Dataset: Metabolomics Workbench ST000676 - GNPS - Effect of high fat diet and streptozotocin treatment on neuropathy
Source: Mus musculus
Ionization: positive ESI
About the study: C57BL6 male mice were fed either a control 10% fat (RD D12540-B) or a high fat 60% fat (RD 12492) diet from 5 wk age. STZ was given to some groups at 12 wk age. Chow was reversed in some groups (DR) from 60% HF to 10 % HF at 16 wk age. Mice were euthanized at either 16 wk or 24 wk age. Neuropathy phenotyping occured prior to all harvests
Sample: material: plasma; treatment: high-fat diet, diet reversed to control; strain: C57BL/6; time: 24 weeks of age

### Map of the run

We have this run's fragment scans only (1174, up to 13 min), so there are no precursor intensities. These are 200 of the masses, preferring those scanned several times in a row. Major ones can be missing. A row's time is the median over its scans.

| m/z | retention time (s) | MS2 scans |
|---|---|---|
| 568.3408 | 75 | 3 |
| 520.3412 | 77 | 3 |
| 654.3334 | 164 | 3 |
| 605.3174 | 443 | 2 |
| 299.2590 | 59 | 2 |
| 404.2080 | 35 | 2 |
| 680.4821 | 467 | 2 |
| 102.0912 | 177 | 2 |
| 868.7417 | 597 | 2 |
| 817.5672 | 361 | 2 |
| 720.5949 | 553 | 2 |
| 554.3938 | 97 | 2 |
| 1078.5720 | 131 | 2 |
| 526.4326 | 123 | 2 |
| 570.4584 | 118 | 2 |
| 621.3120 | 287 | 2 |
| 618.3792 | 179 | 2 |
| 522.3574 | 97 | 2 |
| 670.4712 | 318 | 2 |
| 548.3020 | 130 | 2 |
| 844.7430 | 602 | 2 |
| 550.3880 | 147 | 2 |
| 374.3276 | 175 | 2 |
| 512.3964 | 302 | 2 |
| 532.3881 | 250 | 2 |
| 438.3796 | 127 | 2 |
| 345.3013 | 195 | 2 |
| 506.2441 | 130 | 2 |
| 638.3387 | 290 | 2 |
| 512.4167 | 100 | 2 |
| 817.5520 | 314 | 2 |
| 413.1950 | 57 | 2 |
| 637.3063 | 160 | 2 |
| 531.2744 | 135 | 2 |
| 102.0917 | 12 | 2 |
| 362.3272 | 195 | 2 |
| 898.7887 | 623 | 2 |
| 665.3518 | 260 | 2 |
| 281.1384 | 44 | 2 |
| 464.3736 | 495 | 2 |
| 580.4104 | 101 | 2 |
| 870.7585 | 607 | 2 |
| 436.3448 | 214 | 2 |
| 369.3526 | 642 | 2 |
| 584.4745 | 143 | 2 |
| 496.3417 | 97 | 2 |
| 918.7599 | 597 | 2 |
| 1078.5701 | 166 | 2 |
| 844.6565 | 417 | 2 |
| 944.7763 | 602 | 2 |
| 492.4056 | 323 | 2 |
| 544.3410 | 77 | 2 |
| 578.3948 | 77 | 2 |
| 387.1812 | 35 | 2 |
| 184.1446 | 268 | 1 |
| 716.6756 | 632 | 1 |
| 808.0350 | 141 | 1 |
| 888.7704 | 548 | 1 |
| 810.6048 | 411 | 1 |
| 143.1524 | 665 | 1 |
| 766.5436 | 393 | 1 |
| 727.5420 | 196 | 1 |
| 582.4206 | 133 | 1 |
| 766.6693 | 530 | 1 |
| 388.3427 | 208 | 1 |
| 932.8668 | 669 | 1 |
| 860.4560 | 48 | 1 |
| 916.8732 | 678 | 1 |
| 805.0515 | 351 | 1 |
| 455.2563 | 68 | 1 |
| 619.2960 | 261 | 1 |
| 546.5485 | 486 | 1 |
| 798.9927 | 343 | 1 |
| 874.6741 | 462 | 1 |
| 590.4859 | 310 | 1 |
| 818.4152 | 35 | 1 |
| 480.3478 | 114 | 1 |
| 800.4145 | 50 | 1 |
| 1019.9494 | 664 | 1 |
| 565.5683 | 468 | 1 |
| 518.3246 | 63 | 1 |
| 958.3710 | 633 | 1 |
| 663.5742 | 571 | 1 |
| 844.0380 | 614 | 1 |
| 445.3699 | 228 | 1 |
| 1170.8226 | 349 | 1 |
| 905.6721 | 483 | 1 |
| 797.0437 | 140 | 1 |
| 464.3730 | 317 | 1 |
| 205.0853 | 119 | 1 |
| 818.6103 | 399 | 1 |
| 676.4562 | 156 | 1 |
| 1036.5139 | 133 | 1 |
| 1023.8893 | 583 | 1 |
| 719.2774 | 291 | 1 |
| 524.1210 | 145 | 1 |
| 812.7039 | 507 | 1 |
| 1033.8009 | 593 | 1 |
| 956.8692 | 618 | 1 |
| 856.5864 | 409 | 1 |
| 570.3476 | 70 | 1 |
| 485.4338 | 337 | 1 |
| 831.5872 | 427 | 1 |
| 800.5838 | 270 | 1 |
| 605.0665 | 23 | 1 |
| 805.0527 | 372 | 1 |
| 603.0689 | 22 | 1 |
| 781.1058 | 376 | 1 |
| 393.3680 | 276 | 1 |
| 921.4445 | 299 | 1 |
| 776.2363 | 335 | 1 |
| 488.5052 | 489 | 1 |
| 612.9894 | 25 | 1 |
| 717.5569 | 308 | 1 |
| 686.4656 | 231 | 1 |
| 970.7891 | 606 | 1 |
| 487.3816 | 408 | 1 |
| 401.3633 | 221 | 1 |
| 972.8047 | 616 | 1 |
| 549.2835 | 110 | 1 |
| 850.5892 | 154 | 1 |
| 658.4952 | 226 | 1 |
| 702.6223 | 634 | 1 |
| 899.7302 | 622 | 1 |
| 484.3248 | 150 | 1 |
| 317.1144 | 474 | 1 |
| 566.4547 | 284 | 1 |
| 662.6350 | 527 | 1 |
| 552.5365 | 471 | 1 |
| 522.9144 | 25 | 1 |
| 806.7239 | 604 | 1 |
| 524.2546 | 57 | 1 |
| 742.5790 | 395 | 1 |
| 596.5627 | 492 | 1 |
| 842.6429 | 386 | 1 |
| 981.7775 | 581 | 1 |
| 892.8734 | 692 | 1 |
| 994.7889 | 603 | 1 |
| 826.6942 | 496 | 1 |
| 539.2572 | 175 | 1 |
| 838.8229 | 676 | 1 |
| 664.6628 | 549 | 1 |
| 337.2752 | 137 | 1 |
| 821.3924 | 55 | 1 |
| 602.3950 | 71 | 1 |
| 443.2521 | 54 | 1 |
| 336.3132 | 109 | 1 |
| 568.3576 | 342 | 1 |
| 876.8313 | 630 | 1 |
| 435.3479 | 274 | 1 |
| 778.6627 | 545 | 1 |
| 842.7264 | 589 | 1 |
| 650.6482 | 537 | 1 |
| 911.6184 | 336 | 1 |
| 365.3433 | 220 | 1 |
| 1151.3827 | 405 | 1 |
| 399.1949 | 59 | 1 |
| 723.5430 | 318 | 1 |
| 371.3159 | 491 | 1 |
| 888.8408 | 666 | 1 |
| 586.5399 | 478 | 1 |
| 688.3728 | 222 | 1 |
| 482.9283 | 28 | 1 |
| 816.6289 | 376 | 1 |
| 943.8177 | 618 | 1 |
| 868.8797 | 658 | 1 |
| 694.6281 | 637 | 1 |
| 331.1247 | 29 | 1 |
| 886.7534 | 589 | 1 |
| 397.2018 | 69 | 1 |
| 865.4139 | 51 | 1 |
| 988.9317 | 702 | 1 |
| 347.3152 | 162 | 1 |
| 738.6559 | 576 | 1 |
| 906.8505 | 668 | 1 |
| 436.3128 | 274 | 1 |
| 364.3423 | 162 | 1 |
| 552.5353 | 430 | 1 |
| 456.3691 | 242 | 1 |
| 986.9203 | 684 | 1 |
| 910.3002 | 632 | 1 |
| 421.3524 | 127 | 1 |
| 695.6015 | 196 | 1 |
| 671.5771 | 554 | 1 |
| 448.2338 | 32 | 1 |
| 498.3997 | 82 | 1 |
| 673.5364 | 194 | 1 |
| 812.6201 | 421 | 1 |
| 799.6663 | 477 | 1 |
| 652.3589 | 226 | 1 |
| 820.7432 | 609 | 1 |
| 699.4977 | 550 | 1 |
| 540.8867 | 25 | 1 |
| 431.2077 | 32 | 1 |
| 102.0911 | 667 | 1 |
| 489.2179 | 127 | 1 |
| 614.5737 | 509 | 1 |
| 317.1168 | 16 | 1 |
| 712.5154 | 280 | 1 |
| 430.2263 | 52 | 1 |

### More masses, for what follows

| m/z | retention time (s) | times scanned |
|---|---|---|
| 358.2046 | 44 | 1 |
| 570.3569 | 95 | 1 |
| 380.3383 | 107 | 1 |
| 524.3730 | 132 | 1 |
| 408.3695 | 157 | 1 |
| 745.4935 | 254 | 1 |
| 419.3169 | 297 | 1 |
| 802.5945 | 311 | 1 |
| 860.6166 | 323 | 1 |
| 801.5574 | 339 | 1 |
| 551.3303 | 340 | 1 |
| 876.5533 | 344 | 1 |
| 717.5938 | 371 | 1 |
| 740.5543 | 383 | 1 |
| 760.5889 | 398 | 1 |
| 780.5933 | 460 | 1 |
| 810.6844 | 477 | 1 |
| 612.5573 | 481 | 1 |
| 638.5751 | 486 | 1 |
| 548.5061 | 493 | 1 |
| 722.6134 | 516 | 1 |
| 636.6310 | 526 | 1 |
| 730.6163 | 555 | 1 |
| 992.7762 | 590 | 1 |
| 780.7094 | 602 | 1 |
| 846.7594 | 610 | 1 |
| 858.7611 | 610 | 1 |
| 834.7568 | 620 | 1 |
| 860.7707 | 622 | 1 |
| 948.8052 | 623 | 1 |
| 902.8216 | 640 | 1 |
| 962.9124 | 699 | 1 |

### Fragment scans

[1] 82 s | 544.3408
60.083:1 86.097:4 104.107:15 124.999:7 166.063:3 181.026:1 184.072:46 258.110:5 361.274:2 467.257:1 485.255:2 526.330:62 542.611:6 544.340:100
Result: Fragments are those of a lysophosphatidylcholine. Mass fits LPC 20:4, C28H50NO7P, as [M+H]+. Double-bond position and branching are not determined.
Annotated peaks:
86.097 C5H12N+
104.107 C5H14NO+
124.999 C2H6O4P+
166.063 C5H13NO3P+
184.072 C5H15NO4P+
526.330 C28H49NO6P+ loss of H2O
544.340 C28H51NO7P+ (precursor)

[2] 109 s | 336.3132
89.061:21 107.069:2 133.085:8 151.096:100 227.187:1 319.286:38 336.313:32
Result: [M+NH4]+ of C18H38O4; probably Triethylene Glycol Monododecyl Ether, CCCCCCCCCCCCOCCOCCOCCO or a near isomer. Class: Organooxygen compounds.
Annotated peaks:
151.096 C6H15O4+
319.286 C18H39O4+ loss of NH3
336.313 C18H42NO4+ (precursor)

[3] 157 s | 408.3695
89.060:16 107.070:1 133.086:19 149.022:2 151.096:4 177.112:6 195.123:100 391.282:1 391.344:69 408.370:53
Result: Tentatively 2-[2-[2-(2-tetradecoxyethoxy)ethoxy]ethoxy]ethanol, CCCCCCCCCCCCCCOCCOCCOCCOCCO or a related isomer (C22H46O5, [M+NH4]+). Class: Organooxygen compounds.
Annotated peaks:
195.123 C8H19O5+
391.344 C22H47O5+ loss of NH3
408.370 C22H50NO5+ (precursor)

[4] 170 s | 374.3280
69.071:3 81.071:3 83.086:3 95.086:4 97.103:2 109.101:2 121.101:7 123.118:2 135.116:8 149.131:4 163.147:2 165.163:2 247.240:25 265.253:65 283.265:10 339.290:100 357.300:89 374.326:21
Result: [M+NH4]+ of MG 18:1, C21H40O4.
Annotated peaks:
121.101 C9H13+
135.116 C10H15+
149.131 C11H17+
247.240 C18H31+
265.253 C18H33O+
339.290 C21H39O3+ loss of H2O + NH3
357.300 C21H41O4+ loss of NH3
374.326 C21H44NO4+ (precursor)

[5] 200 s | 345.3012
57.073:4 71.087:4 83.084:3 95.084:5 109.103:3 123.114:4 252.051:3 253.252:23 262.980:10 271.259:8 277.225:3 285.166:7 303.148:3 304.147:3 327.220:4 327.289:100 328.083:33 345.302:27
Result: A weak lead: MG 17:0, C20H40O4, [M+H]+. This scan alone may not settle the call.
Annotated peaks:
253.252 C17H33O+ loss of C3H8O3
327.289 C20H39O3+ loss of H2O
345.302 C20H41O4+ (precursor)

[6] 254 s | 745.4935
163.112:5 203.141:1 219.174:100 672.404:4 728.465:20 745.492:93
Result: Tentatively CC(C)(C)c1cc(Cn2c(=O)n(Cc3cc(C(C)(C)C)c(O)c(C(C)(C)C)c3)c(=O)n(Cc3cc(C(C)(C)C)c(O)c(C(C)(C)C)c3)c2=O)ccc1O (C44H61N3O6, [M+NH4]+). Class: Benzene and substituted derivatives.
Structure candidates for C44H61N3O6 [M+NH4]+, most likely first:
0.67 CC(C)(C)c1cc(Cn2c(=O)n(Cc3cc(C(C)(C)C)c(O)c(C(C)(C)C)c3)c(=O)n(Cc3cc(C(C)(C)C)c(O)c(C(C)(C)C)c3)c2=O)ccc1O
0.33 not listed
Annotated peaks:
163.112 C11H15O+
219.174 C15H23O+
672.404 C40H54N3O6+ loss of C4H11N
728.465 C44H62N3O6+ loss of NH3
745.492 C44H65N4O6+ (precursor)

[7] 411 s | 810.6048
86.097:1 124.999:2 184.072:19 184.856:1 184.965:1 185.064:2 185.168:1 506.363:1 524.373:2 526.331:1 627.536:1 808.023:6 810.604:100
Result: phosphatidylcholine; PC 38:4; C46H84NO8P; [M+H]+.
Annotated peaks:
86.097 C5H12N+
124.999 C2H6O4P+
184.072 C5H15NO4P+
524.373 C26H55NO7P+
526.331 C28H49NO6P+
810.604 C46H85NO8P+ (precursor)

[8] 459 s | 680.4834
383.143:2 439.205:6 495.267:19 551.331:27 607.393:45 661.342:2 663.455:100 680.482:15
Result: Tentatively Tris(2,4-di-tert-butylphenyl)phosphate, CC(C)(C)c1ccc(OP(=O)(Oc2ccc(C(C)(C)C)cc2C(C)(C)C)Oc2ccc(C(C)(C)C)cc2C(C)(C)C)c(C(C)(C)C)c1 (C42H63O4P, [M+NH4]+). Class: Organic phosphoric acids and derivatives.
Structure candidates for C42H63O4P [M+NH4]+, most likely first:
0.61 Tris(2,4-di-tert-butylphenyl)phosphate, CC(C)(C)c1ccc(OP(=O)(Oc2ccc(C(C)(C)C)cc2C(C)(C)C)Oc2ccc(C(C)(C)C)cc2C(C)(C)C)c(C(C)(C)C)c1
0.04 tris(3,5-ditert-butylphenyl) phosphate, CC(C)(C)c1cc(OP(=O)(Oc2cc(C(C)(C)C)cc(C(C)(C)C)c2)Oc2cc(C(C)(C)C)cc(C(C)(C)C)c2)cc(C(C)(C)C)c1
0.35 not listed
Annotated peaks:
439.205 C26H32O4P+
495.267 C30H40O4P+
551.331 C34H48O4P+
607.393 C38H56O4P+ loss of C4H11N
663.455 C42H64O4P+ loss of NH3
680.482 C42H67NO4P+ (precursor)

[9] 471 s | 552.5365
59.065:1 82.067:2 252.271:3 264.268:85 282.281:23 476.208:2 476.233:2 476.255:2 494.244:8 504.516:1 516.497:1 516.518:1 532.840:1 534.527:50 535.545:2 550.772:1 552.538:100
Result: Level 3: Cer 18:1;O2/17:0 | C35H69NO3 | [M+H]+.
Annotated peaks:
264.268 C18H34N+
282.281 C18H36NO+
534.527 C35H68NO2+ loss of H2O
552.538 C35H70NO3+ (precursor)

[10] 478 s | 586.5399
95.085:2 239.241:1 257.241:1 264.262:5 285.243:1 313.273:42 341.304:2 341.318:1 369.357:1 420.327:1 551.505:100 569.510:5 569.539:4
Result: The fragments point to diacylglycerol: DG 16:0_16:0, C35H68O5, [M+NH4]+. The spectrum gives chain length, not branching or attachment site.
Annotated peaks:
313.273 C19H37O3+
551.505 C35H67O4+ loss of H2O + NH3
569.510 C35H69O5+ loss of NH3

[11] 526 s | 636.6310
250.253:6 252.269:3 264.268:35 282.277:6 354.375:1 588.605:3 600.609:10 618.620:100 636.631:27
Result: Fragments are those of a ceramide. Mass fits Cer 18:1;O2/23:0, C41H81NO3, as [M+H]+.
Annotated peaks:
250.253 C17H32N+
264.268 C18H34N+
282.277 C18H36NO+
600.609 C41H78NO+ loss of 2 H2O
618.620 C41H80NO2+ loss of H2O
636.631 C41H82NO3+ (precursor)

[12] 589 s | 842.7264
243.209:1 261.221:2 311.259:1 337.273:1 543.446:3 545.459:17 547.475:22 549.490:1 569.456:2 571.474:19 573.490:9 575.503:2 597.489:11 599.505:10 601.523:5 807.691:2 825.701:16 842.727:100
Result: triacylglycerol; TG 50:5; C53H92O6; [M+NH4]+.
Annotated peaks:
243.209 C18H27+
261.221 C18H29O+
311.259 C19H35O3+
337.273 C21H37O3+
545.459 C35H61O4+
547.475 C35H63O4+
569.456 C37H61O4+
571.474 C37H63O4+
573.490 C37H65O4+
575.503 C37H67O4+
597.489 C39H65O4+
599.505 C39H67O4+
601.523 C39H69O4+
825.701 C53H93O6+ loss of NH3
842.727 C53H96NO6+ (precursor)

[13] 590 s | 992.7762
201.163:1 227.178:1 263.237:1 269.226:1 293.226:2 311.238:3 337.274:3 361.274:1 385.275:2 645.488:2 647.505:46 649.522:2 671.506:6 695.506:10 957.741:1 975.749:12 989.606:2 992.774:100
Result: triacylglycerol; TG 62:14; C65H98O6; [M+NH4]+.
Annotated peaks:
293.226 C22H29+
311.238 C22H31O+
337.274 C21H37O3+
645.488 C43H65O4+
647.505 C43H67O4+
695.506 C47H67O4+
975.749 C65H99O6+ loss of NH3
992.774 C65H102NO6+ (precursor)

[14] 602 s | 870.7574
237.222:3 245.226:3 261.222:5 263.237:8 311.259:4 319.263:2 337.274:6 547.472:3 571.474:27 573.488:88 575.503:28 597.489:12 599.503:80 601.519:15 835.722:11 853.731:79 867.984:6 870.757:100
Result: Lipid: TG 52:5 (C55H96O6, [M+NH4]+).
Annotated peaks:
261.222 C18H29O+
263.237 C18H31O+
311.259 C19H35O3+
337.274 C21H37O3+
571.474 C37H63O4+
573.488 C37H65O4+
575.503 C37H67O4+
597.489 C39H65O4+
599.503 C39H67O4+
601.519 C39H69O4+
835.722 C55H95O5+ loss of H2O + NH3
853.731 C55H97O6+ loss of NH3
870.757 C55H100NO6+ (precursor)

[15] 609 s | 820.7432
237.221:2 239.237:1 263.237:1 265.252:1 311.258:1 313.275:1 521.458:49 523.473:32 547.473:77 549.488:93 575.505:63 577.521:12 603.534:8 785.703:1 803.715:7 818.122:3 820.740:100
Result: Level 3: TG 48:2 | C51H94O6 | [M+NH4]+.
Annotated peaks:
521.458 C33H61O4+
523.473 C33H63O4+
547.473 C35H63O4+
549.488 C35H65O4+
575.505 C37H67O4+
577.521 C37H69O4+
603.534 C39H71O4+
803.715 C51H95O6+ loss of NH3
820.740 C51H98NO6+ (precursor)

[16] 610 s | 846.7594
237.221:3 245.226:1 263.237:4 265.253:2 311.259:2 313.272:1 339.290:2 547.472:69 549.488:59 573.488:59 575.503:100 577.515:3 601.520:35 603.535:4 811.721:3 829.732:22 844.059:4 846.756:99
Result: [M+NH4]+ of TG 50:3, C53H96O6 (rule-based lipid annotation).
Annotated peaks:
547.472 C35H63O4+
549.488 C35H65O4+
573.488 C37H65O4+
575.503 C37H67O4+
601.520 C39H69O4+
603.535 C39H71O4+
829.732 C53H97O6+ loss of NH3
846.756 C53H100NO6+ (precursor)

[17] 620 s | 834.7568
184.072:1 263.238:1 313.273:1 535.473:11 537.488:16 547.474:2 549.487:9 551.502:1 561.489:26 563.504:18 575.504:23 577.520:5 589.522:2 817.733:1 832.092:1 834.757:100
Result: Level 3: TG 49:2 | C52H96O6 | [M+NH4]+.
Annotated peaks:
535.473 C34H63O4+
537.488 C34H65O4+
547.474 C35H63O4+
549.487 C35H65O4+
561.489 C36H65O4+
563.504 C36H67O4+
575.504 C37H67O4+
577.520 C37H69O4+
589.522 C38H69O4+
817.733 C52H97O6+ loss of NH3
834.757 C52H100NO6+ (precursor)

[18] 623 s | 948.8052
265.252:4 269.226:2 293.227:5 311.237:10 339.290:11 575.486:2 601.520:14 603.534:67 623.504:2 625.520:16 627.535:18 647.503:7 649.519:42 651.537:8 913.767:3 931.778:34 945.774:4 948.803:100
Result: triacylglycerol; TG 58:8; C61H102O6; [M+NH4]+. Only the total of carbons and double bonds is known.
Annotated peaks:
265.252 C18H33O+
293.227 C22H29+
311.237 C22H31O+
339.290 C21H39O3+
601.520 C39H69O4+
603.534 C39H71O4+
625.520 C41H69O4+
627.535 C41H71O4+
647.503 C43H67O4+
649.519 C43H69O4+
651.537 C43H71O4+
913.767 C61H101O5+ loss of H2O + NH3
931.778 C61H103O6+ loss of NH3
948.803 C61H106NO6+ (precursor)

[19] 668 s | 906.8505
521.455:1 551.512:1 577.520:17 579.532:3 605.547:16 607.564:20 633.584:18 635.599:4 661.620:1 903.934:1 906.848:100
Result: [M+NH4]+ of TG 54:1, C57H108O6 (rule-based lipid annotation).
Annotated peaks:
521.455 C33H61O4+
577.520 C37H69O4+
579.532 C37H71O4+
605.547 C39H73O4+
607.564 C39H75O4+
633.584 C41H77O4+
635.599 C41H79O4+
906.848 C57H112NO6+ (precursor)

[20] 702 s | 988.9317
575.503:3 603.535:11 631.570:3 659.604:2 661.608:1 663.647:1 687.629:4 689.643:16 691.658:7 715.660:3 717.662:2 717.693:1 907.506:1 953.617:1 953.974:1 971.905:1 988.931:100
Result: Lipid: TG 60:2 (C63H118O6, [M+NH4]+).
Annotated peaks:
575.503 C37H67O4+
603.535 C39H71O4+
631.570 C41H75O4+
661.608 C43H81O4+
687.629 C45H83O4+
689.643 C45H85O4+
691.658 C45H87O4+
715.660 C47H87O4+
971.905 C63H119O6+ loss of NH3
988.931 C63H122NO6+ (precursor)

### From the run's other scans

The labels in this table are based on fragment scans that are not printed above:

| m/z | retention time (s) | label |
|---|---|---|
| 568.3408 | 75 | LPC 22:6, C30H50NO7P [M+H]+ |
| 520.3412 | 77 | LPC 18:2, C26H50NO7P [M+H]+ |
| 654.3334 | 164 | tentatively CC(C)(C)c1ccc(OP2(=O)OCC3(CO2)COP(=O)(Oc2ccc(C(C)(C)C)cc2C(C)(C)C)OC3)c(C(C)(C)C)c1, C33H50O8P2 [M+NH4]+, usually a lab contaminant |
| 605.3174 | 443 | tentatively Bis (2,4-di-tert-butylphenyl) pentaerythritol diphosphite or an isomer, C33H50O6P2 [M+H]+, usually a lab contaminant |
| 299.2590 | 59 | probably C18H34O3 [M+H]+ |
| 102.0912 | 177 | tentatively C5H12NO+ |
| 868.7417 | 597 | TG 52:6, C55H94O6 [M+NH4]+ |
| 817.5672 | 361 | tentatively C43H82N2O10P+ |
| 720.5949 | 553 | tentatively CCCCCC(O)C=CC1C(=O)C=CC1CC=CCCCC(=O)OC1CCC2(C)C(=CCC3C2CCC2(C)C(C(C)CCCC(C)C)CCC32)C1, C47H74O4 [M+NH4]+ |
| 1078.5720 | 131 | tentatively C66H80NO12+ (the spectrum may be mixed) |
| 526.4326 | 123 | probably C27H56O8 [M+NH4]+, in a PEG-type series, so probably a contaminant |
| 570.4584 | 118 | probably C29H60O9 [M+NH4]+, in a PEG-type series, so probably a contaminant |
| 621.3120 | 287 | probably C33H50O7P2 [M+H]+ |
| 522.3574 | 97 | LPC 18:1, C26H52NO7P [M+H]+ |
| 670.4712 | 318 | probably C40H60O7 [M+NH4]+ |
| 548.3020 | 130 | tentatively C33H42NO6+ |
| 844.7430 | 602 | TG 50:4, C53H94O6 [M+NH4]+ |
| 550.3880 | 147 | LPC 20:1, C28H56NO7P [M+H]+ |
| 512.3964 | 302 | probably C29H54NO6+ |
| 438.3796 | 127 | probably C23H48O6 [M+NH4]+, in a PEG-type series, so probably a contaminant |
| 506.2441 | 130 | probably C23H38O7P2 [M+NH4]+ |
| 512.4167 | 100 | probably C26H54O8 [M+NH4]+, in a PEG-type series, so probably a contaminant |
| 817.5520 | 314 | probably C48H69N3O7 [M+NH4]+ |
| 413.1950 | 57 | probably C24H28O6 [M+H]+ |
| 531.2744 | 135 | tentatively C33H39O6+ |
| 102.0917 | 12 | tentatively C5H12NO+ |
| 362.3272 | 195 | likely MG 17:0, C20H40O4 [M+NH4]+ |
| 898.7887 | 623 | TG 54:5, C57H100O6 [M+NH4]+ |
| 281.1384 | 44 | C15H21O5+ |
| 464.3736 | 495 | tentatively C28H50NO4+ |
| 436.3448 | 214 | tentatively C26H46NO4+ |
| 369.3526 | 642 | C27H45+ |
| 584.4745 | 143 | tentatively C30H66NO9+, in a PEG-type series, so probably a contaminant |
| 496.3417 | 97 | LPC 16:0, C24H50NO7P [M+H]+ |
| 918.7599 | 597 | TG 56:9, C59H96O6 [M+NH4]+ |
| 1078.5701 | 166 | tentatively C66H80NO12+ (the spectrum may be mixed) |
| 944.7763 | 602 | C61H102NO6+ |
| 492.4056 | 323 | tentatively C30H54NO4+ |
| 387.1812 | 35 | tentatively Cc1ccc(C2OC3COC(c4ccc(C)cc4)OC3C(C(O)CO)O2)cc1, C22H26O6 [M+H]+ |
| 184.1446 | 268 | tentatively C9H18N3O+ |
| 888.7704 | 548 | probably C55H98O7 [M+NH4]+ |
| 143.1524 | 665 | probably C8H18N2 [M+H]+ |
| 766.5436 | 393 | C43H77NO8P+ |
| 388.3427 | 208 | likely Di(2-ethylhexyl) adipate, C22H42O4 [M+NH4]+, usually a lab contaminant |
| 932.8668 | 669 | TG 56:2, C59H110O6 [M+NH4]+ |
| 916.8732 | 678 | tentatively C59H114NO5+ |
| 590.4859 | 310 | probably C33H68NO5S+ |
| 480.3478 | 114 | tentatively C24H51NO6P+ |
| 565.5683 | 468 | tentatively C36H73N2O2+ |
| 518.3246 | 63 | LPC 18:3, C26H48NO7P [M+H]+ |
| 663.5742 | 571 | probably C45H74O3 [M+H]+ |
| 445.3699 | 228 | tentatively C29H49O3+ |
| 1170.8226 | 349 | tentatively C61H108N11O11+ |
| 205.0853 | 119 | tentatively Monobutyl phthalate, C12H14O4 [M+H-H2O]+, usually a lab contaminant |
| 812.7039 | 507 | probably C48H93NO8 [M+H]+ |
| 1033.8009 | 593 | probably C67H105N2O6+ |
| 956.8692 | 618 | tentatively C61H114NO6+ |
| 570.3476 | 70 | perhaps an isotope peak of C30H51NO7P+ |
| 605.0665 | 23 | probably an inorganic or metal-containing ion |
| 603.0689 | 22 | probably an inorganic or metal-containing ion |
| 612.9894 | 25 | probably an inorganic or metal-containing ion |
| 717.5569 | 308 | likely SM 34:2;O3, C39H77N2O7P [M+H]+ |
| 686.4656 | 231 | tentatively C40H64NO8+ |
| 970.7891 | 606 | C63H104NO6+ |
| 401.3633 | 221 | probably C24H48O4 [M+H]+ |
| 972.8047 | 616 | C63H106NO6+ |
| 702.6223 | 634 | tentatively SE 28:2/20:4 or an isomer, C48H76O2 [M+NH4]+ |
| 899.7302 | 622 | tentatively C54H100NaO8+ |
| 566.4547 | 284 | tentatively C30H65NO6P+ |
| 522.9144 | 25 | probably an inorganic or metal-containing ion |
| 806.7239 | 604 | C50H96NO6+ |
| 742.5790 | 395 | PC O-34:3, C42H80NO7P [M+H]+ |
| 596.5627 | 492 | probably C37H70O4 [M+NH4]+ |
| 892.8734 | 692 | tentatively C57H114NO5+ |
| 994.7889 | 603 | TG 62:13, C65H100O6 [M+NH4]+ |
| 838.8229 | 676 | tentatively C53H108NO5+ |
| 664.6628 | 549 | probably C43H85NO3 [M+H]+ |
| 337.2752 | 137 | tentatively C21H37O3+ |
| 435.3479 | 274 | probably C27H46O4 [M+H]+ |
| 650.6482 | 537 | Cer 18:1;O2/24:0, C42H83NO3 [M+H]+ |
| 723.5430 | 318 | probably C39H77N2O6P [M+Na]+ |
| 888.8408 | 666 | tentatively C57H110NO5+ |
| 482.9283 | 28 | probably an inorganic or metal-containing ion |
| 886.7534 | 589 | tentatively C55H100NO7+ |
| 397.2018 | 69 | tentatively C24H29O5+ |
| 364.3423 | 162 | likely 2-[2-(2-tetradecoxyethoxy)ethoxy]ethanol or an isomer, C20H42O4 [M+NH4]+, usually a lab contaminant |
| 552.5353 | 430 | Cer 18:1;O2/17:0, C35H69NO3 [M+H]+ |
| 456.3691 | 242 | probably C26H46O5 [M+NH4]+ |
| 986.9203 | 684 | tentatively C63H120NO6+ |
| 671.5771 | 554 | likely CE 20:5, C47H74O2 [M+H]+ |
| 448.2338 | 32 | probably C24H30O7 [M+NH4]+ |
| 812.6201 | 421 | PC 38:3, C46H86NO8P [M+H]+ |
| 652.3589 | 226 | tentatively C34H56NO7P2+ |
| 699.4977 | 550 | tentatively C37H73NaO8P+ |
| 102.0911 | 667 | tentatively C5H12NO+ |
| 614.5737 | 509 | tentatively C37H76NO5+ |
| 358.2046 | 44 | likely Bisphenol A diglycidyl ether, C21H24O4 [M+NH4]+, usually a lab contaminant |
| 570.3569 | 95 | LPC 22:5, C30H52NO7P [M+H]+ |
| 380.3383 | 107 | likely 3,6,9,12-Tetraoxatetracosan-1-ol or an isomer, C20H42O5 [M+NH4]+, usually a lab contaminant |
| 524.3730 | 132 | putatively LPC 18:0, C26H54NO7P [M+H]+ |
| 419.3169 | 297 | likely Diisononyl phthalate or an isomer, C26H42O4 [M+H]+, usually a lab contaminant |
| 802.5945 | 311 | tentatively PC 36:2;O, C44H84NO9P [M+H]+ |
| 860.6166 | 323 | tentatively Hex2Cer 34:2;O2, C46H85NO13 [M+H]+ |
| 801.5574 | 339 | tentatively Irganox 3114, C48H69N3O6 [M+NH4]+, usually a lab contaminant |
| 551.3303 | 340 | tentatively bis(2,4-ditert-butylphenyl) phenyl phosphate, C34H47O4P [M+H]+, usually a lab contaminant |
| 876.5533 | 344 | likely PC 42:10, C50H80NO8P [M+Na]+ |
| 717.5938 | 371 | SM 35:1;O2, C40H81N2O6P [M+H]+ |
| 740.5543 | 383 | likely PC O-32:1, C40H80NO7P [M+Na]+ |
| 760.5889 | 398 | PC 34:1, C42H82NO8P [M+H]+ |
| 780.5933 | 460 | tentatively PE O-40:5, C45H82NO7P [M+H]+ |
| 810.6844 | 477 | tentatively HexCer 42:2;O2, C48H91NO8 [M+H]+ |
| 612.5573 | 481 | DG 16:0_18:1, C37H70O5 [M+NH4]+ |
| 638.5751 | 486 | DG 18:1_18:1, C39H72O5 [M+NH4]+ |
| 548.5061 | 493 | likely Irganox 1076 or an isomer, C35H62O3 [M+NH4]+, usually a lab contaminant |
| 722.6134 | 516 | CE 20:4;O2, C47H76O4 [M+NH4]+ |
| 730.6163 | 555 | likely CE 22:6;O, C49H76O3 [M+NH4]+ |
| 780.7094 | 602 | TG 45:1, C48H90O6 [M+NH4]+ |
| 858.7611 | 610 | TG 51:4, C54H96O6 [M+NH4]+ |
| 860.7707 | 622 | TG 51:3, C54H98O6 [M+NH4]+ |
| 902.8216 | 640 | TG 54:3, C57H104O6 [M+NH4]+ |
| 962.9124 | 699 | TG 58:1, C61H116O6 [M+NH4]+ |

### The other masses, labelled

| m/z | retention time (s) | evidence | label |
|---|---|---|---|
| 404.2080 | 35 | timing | probably [M+NH4]+ of the molecule that gives 387.1812 (C22H26O6) |
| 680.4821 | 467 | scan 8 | tentatively Tris(2,4-di-tert-butylphenyl)phosphate, C42H63O4P [M+NH4]+, usually a lab contaminant |
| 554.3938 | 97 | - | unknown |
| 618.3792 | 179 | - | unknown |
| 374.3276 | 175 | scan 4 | MG 18:1, C21H40O4 [M+NH4]+ |
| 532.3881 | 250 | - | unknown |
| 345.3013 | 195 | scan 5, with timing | probably [M+H]+ of the molecule that gives 362.3272 (likely MG 17:0) |
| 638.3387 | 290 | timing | probably [M+NH4]+ of the molecule that gives 621.3120 (C33H50O7P2) |
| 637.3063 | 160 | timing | probably [M+H]+ of the molecule that gives 654.3334 (C33H50O8P2), usually a lab contaminant |
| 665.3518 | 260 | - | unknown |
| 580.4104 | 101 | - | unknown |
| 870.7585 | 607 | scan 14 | TG 52:5, C55H96O6 [M+NH4]+ |
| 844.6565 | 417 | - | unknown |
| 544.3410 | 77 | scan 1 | LPC 20:4, C28H50NO7P [M+H]+ |
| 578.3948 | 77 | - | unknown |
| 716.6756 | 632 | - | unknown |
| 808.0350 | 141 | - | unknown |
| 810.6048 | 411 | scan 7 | PC 38:4, C46H84NO8P [M+H]+ |
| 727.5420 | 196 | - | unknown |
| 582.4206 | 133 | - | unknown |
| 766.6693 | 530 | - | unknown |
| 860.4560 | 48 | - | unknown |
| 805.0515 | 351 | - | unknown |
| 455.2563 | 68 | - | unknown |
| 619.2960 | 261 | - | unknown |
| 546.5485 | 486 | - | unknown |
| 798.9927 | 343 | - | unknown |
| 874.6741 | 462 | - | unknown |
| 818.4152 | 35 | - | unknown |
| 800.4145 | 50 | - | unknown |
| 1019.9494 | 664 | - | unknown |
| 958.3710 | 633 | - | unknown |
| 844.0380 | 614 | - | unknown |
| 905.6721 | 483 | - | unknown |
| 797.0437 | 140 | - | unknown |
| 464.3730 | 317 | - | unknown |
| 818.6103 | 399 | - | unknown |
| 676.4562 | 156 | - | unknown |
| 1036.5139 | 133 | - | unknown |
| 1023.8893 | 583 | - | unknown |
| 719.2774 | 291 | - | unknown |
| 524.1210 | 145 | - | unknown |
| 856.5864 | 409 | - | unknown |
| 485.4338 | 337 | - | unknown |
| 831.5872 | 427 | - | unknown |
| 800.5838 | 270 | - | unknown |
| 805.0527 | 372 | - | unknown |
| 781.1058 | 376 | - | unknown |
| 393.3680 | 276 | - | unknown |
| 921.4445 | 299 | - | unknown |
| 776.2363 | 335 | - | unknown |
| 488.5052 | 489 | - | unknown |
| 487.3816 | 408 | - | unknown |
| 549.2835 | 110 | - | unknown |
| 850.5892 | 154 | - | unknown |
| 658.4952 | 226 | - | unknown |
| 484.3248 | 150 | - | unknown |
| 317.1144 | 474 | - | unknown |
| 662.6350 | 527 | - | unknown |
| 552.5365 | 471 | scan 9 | Cer 18:1;O2/17:0, C35H69NO3 [M+H]+ |
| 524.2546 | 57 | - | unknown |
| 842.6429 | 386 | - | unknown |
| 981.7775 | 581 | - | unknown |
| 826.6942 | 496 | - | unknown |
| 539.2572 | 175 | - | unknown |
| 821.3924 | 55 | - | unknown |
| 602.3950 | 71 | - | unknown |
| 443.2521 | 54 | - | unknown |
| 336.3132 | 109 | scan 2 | likely Triethylene Glycol Monododecyl Ether or an isomer, C18H38O4 [M+NH4]+, usually a lab contaminant |
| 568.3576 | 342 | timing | probably [M+NH4]+ of the molecule that gives 551.3303 (tentatively bis(2,4-ditert-butylphenyl) phenyl phosphate), usually a lab contaminant |
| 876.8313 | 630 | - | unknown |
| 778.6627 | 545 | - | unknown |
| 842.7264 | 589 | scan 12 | TG 50:5, C53H92O6 [M+NH4]+ |
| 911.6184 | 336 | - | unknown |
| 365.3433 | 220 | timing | probably [M+H-2H2O]+ of the molecule that gives 401.3633 (C24H48O4) |
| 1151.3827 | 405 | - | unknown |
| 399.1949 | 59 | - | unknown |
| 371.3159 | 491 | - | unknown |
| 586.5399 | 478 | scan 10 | DG 16:0_16:0, C35H68O5 [M+NH4]+ |
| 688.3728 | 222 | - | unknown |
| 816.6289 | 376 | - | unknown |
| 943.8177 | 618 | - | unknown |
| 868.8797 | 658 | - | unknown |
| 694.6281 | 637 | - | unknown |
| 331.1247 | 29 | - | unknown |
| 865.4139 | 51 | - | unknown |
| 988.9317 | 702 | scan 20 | TG 60:2, C63H118O6 [M+NH4]+ |
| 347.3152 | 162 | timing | probably [M+H]+ of the molecule that gives 364.3423 (likely 2-[2-(2-tetradecoxyethoxy)ethoxy]ethanol or an isomer), usually a lab contaminant |
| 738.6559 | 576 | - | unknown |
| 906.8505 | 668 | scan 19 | TG 54:1, C57H108O6 [M+NH4]+ |
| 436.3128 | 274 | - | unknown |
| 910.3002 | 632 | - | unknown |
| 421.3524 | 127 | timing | probably [M+H]+ of the molecule that gives 438.3796 (C23H48O6), in a PEG-type series, so probably a contaminant |
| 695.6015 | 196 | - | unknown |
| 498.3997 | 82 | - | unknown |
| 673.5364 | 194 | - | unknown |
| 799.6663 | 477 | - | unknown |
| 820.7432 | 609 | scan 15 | TG 48:2, C51H94O6 [M+NH4]+ |
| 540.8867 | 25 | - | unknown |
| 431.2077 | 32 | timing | probably [M+H]+ of the molecule that gives 448.2338 (C24H30O7) |
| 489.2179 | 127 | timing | probably [M+H]+ of the molecule that gives 506.2441 (C23H38O7P2) |
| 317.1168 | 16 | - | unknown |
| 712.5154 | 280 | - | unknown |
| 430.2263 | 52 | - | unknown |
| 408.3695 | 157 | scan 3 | tentatively 2-[2-[2-(2-tetradecoxyethoxy)ethoxy]ethoxy]ethanol or an isomer, C22H46O5 [M+NH4]+, usually a lab contaminant |
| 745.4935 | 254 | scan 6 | tentatively CC(C)(C)c1cc(Cn2c(=O)n(Cc3cc(C(C)(C)C)c(O)c(C(C)(C)C)c3)c(=O)n(Cc3cc(C(C)(C)C)c(O)c(C(C)(C)C)c3)c2=O)ccc1O, C44H61N3O6 [M+NH4]+, usually a lab contaminant |
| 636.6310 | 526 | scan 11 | Cer 18:1;O2/23:0, C41H81NO3 [M+H]+ |
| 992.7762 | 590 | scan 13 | TG 62:14, C65H98O6 [M+NH4]+ |
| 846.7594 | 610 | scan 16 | TG 50:3, C53H96O6 [M+NH4]+ |
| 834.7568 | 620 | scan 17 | TG 49:2, C52H96O6 [M+NH4]+ |
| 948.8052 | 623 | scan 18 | TG 58:8, C61H102O6 [M+NH4]+ |

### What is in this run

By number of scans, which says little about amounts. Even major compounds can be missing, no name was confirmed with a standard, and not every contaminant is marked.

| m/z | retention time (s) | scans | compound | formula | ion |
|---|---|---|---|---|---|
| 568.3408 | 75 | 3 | LPC 22:6 | C30H50NO7P | [M+H]+ |
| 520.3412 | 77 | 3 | LPC 18:2 | C26H50NO7P | [M+H]+ |
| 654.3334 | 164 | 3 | tentatively CC(C)(C)c1ccc(OP2(=O)OCC3(CO2)COP(=O)(Oc2ccc(C(C)(C)C)cc2C(C)(C)C)OC3)c(C(C)(C)C)c1, usually a lab contaminant | C33H50O8P2 | [M+NH4]+ |
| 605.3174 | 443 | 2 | tentatively Bis (2,4-di-tert-butylphenyl) pentaerythritol diphosphite or an isomer, usually a lab contaminant | C33H50O6P2 | [M+H]+ |
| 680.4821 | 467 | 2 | tentatively Tris(2,4-di-tert-butylphenyl)phosphate, usually a lab contaminant | C42H63O4P | [M+NH4]+ |
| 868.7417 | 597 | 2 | TG 52:6 | C55H94O6 | [M+NH4]+ |
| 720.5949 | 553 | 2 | tentatively CCCCCC(O)C=CC1C(=O)C=CC1CC=CCCCC(=O)OC1CCC2(C)C(=CCC3C2CCC2(C)C(C(C)CCCC(C)C)CCC32)C1 | C47H74O4 | [M+NH4]+ |
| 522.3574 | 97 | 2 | LPC 18:1 | C26H52NO7P | [M+H]+ |
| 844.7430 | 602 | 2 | TG 50:4 | C53H94O6 | [M+NH4]+ |
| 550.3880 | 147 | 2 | LPC 20:1 | C28H56NO7P | [M+H]+ |
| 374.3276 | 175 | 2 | MG 18:1 | C21H40O4 | [M+NH4]+ |
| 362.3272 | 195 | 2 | likely MG 17:0 | C20H40O4 | [M+NH4]+ |
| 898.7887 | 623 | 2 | TG 54:5 | C57H100O6 | [M+NH4]+ |
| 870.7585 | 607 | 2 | TG 52:5 | C55H96O6 | [M+NH4]+ |
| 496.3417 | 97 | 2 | LPC 16:0 | C24H50NO7P | [M+H]+ |
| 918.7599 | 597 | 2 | TG 56:9 | C59H96O6 | [M+NH4]+ |
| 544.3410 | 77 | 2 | LPC 20:4 | C28H50NO7P | [M+H]+ |
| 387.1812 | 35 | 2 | tentatively Cc1ccc(C2OC3COC(c4ccc(C)cc4)OC3C(C(O)CO)O2)cc1 | C22H26O6 | [M+H]+ |
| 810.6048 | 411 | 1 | PC 38:4 | C46H84NO8P | [M+H]+ |
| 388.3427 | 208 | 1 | likely Di(2-ethylhexyl) adipate, usually a lab contaminant | C22H42O4 | [M+NH4]+ |
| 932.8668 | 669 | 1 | TG 56:2 | C59H110O6 | [M+NH4]+ |
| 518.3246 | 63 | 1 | LPC 18:3 | C26H48NO7P | [M+H]+ |
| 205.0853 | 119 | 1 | tentatively Monobutyl phthalate, usually a lab contaminant | C12H14O4 | [M+H-H2O]+ |
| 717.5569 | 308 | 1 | likely SM 34:2;O3 | C39H77N2O7P | [M+H]+ |
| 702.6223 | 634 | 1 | tentatively SE 28:2/20:4 or an isomer | C48H76O2 | [M+NH4]+ |
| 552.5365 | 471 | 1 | Cer 18:1;O2/17:0 | C35H69NO3 | [M+H]+ |
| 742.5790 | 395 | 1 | PC O-34:3 | C42H80NO7P | [M+H]+ |
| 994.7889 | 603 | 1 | TG 62:13 | C65H100O6 | [M+NH4]+ |
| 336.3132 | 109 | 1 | likely Triethylene Glycol Monododecyl Ether or an isomer, usually a lab contaminant | C18H38O4 | [M+NH4]+ |
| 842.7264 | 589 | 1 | TG 50:5 | C53H92O6 | [M+NH4]+ |
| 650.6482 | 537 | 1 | Cer 18:1;O2/24:0 | C42H83NO3 | [M+H]+ |
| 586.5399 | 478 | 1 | DG 16:0_16:0 | C35H68O5 | [M+NH4]+ |
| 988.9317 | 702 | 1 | TG 60:2 | C63H118O6 | [M+NH4]+ |
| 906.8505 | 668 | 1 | TG 54:1 | C57H108O6 | [M+NH4]+ |
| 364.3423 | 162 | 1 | likely 2-[2-(2-tetradecoxyethoxy)ethoxy]ethanol or an isomer, usually a lab contaminant | C20H42O4 | [M+NH4]+ |
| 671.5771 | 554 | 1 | likely CE 20:5 | C47H74O2 | [M+H]+ |
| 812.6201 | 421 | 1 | PC 38:3 | C46H86NO8P | [M+H]+ |
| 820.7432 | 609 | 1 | TG 48:2 | C51H94O6 | [M+NH4]+ |
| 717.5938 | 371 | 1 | SM 35:1;O2 | C40H81N2O6P | [M+H]+ |
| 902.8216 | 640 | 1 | TG 54:3 | C57H104O6 | [M+NH4]+ |
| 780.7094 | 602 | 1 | TG 45:1 | C48H90O6 | [M+NH4]+ |
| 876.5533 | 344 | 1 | likely PC 42:10 | C50H80NO8P | [M+Na]+ |
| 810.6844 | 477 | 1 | tentatively HexCer 42:2;O2 | C48H91NO8 | [M+H]+ |
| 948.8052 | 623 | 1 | TG 58:8 | C61H102O6 | [M+NH4]+ |
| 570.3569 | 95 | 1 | LPC 22:5 | C30H52NO7P | [M+H]+ |
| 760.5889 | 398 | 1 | PC 34:1 | C42H82NO8P | [M+H]+ |
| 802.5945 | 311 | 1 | tentatively PC 36:2;O | C44H84NO9P | [M+H]+ |
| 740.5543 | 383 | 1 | likely PC O-32:1 | C40H80NO7P | [M+Na]+ |
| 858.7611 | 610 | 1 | TG 51:4 | C54H96O6 | [M+NH4]+ |
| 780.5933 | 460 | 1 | tentatively PE O-40:5 | C45H82NO7P | [M+H]+ |
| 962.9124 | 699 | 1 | TG 58:1 | C61H116O6 | [M+NH4]+ |
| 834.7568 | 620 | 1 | TG 49:2 | C52H96O6 | [M+NH4]+ |
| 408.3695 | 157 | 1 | tentatively 2-[2-[2-(2-tetradecoxyethoxy)ethoxy]ethoxy]ethanol or an isomer, usually a lab contaminant | C22H46O5 | [M+NH4]+ |
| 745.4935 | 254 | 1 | tentatively CC(C)(C)c1cc(Cn2c(=O)n(Cc3cc(C(C)(C)C)c(O)c(C(C)(C)C)c3)c(=O)n(Cc3cc(C(C)(C)C)c(O)c(C(C)(C)C)c3)c2=O)ccc1O, usually a lab contaminant | C44H61N3O6 | [M+NH4]+ |
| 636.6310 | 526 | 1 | Cer 18:1;O2/23:0 | C41H81NO3 | [M+H]+ |
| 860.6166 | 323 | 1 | tentatively Hex2Cer 34:2;O2 | C46H85NO13 | [M+H]+ |
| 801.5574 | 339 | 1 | tentatively Irganox 3114, usually a lab contaminant | C48H69N3O6 | [M+NH4]+ |
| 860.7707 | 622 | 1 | TG 51:3 | C54H98O6 | [M+NH4]+ |
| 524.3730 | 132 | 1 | putatively LPC 18:0 | C26H54NO7P | [M+H]+ |
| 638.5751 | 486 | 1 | DG 18:1_18:1 | C39H72O5 | [M+NH4]+ |
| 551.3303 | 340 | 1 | tentatively bis(2,4-ditert-butylphenyl) phenyl phosphate, usually a lab contaminant | C34H47O4P | [M+H]+ |
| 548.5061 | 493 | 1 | likely Irganox 1076 or an isomer, usually a lab contaminant | C35H62O3 | [M+NH4]+ |
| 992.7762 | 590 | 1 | TG 62:14 | C65H98O6 | [M+NH4]+ |
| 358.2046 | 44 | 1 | likely Bisphenol A diglycidyl ether, usually a lab contaminant | C21H24O4 | [M+NH4]+ |
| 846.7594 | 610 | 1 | TG 50:3 | C53H96O6 | [M+NH4]+ |
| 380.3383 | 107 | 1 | likely 3,6,9,12-Tetraoxatetracosan-1-ol or an isomer, usually a lab contaminant | C20H42O5 | [M+NH4]+ |
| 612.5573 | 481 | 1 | DG 16:0_18:1 | C37H70O5 | [M+NH4]+ |
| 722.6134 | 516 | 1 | CE 20:4;O2 | C47H76O4 | [M+NH4]+ |
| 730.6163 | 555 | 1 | likely CE 22:6;O | C49H76O3 | [M+NH4]+ |
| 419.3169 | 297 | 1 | likely Diisononyl phthalate or an isomer, usually a lab contaminant | C26H42O4 | [M+H]+ |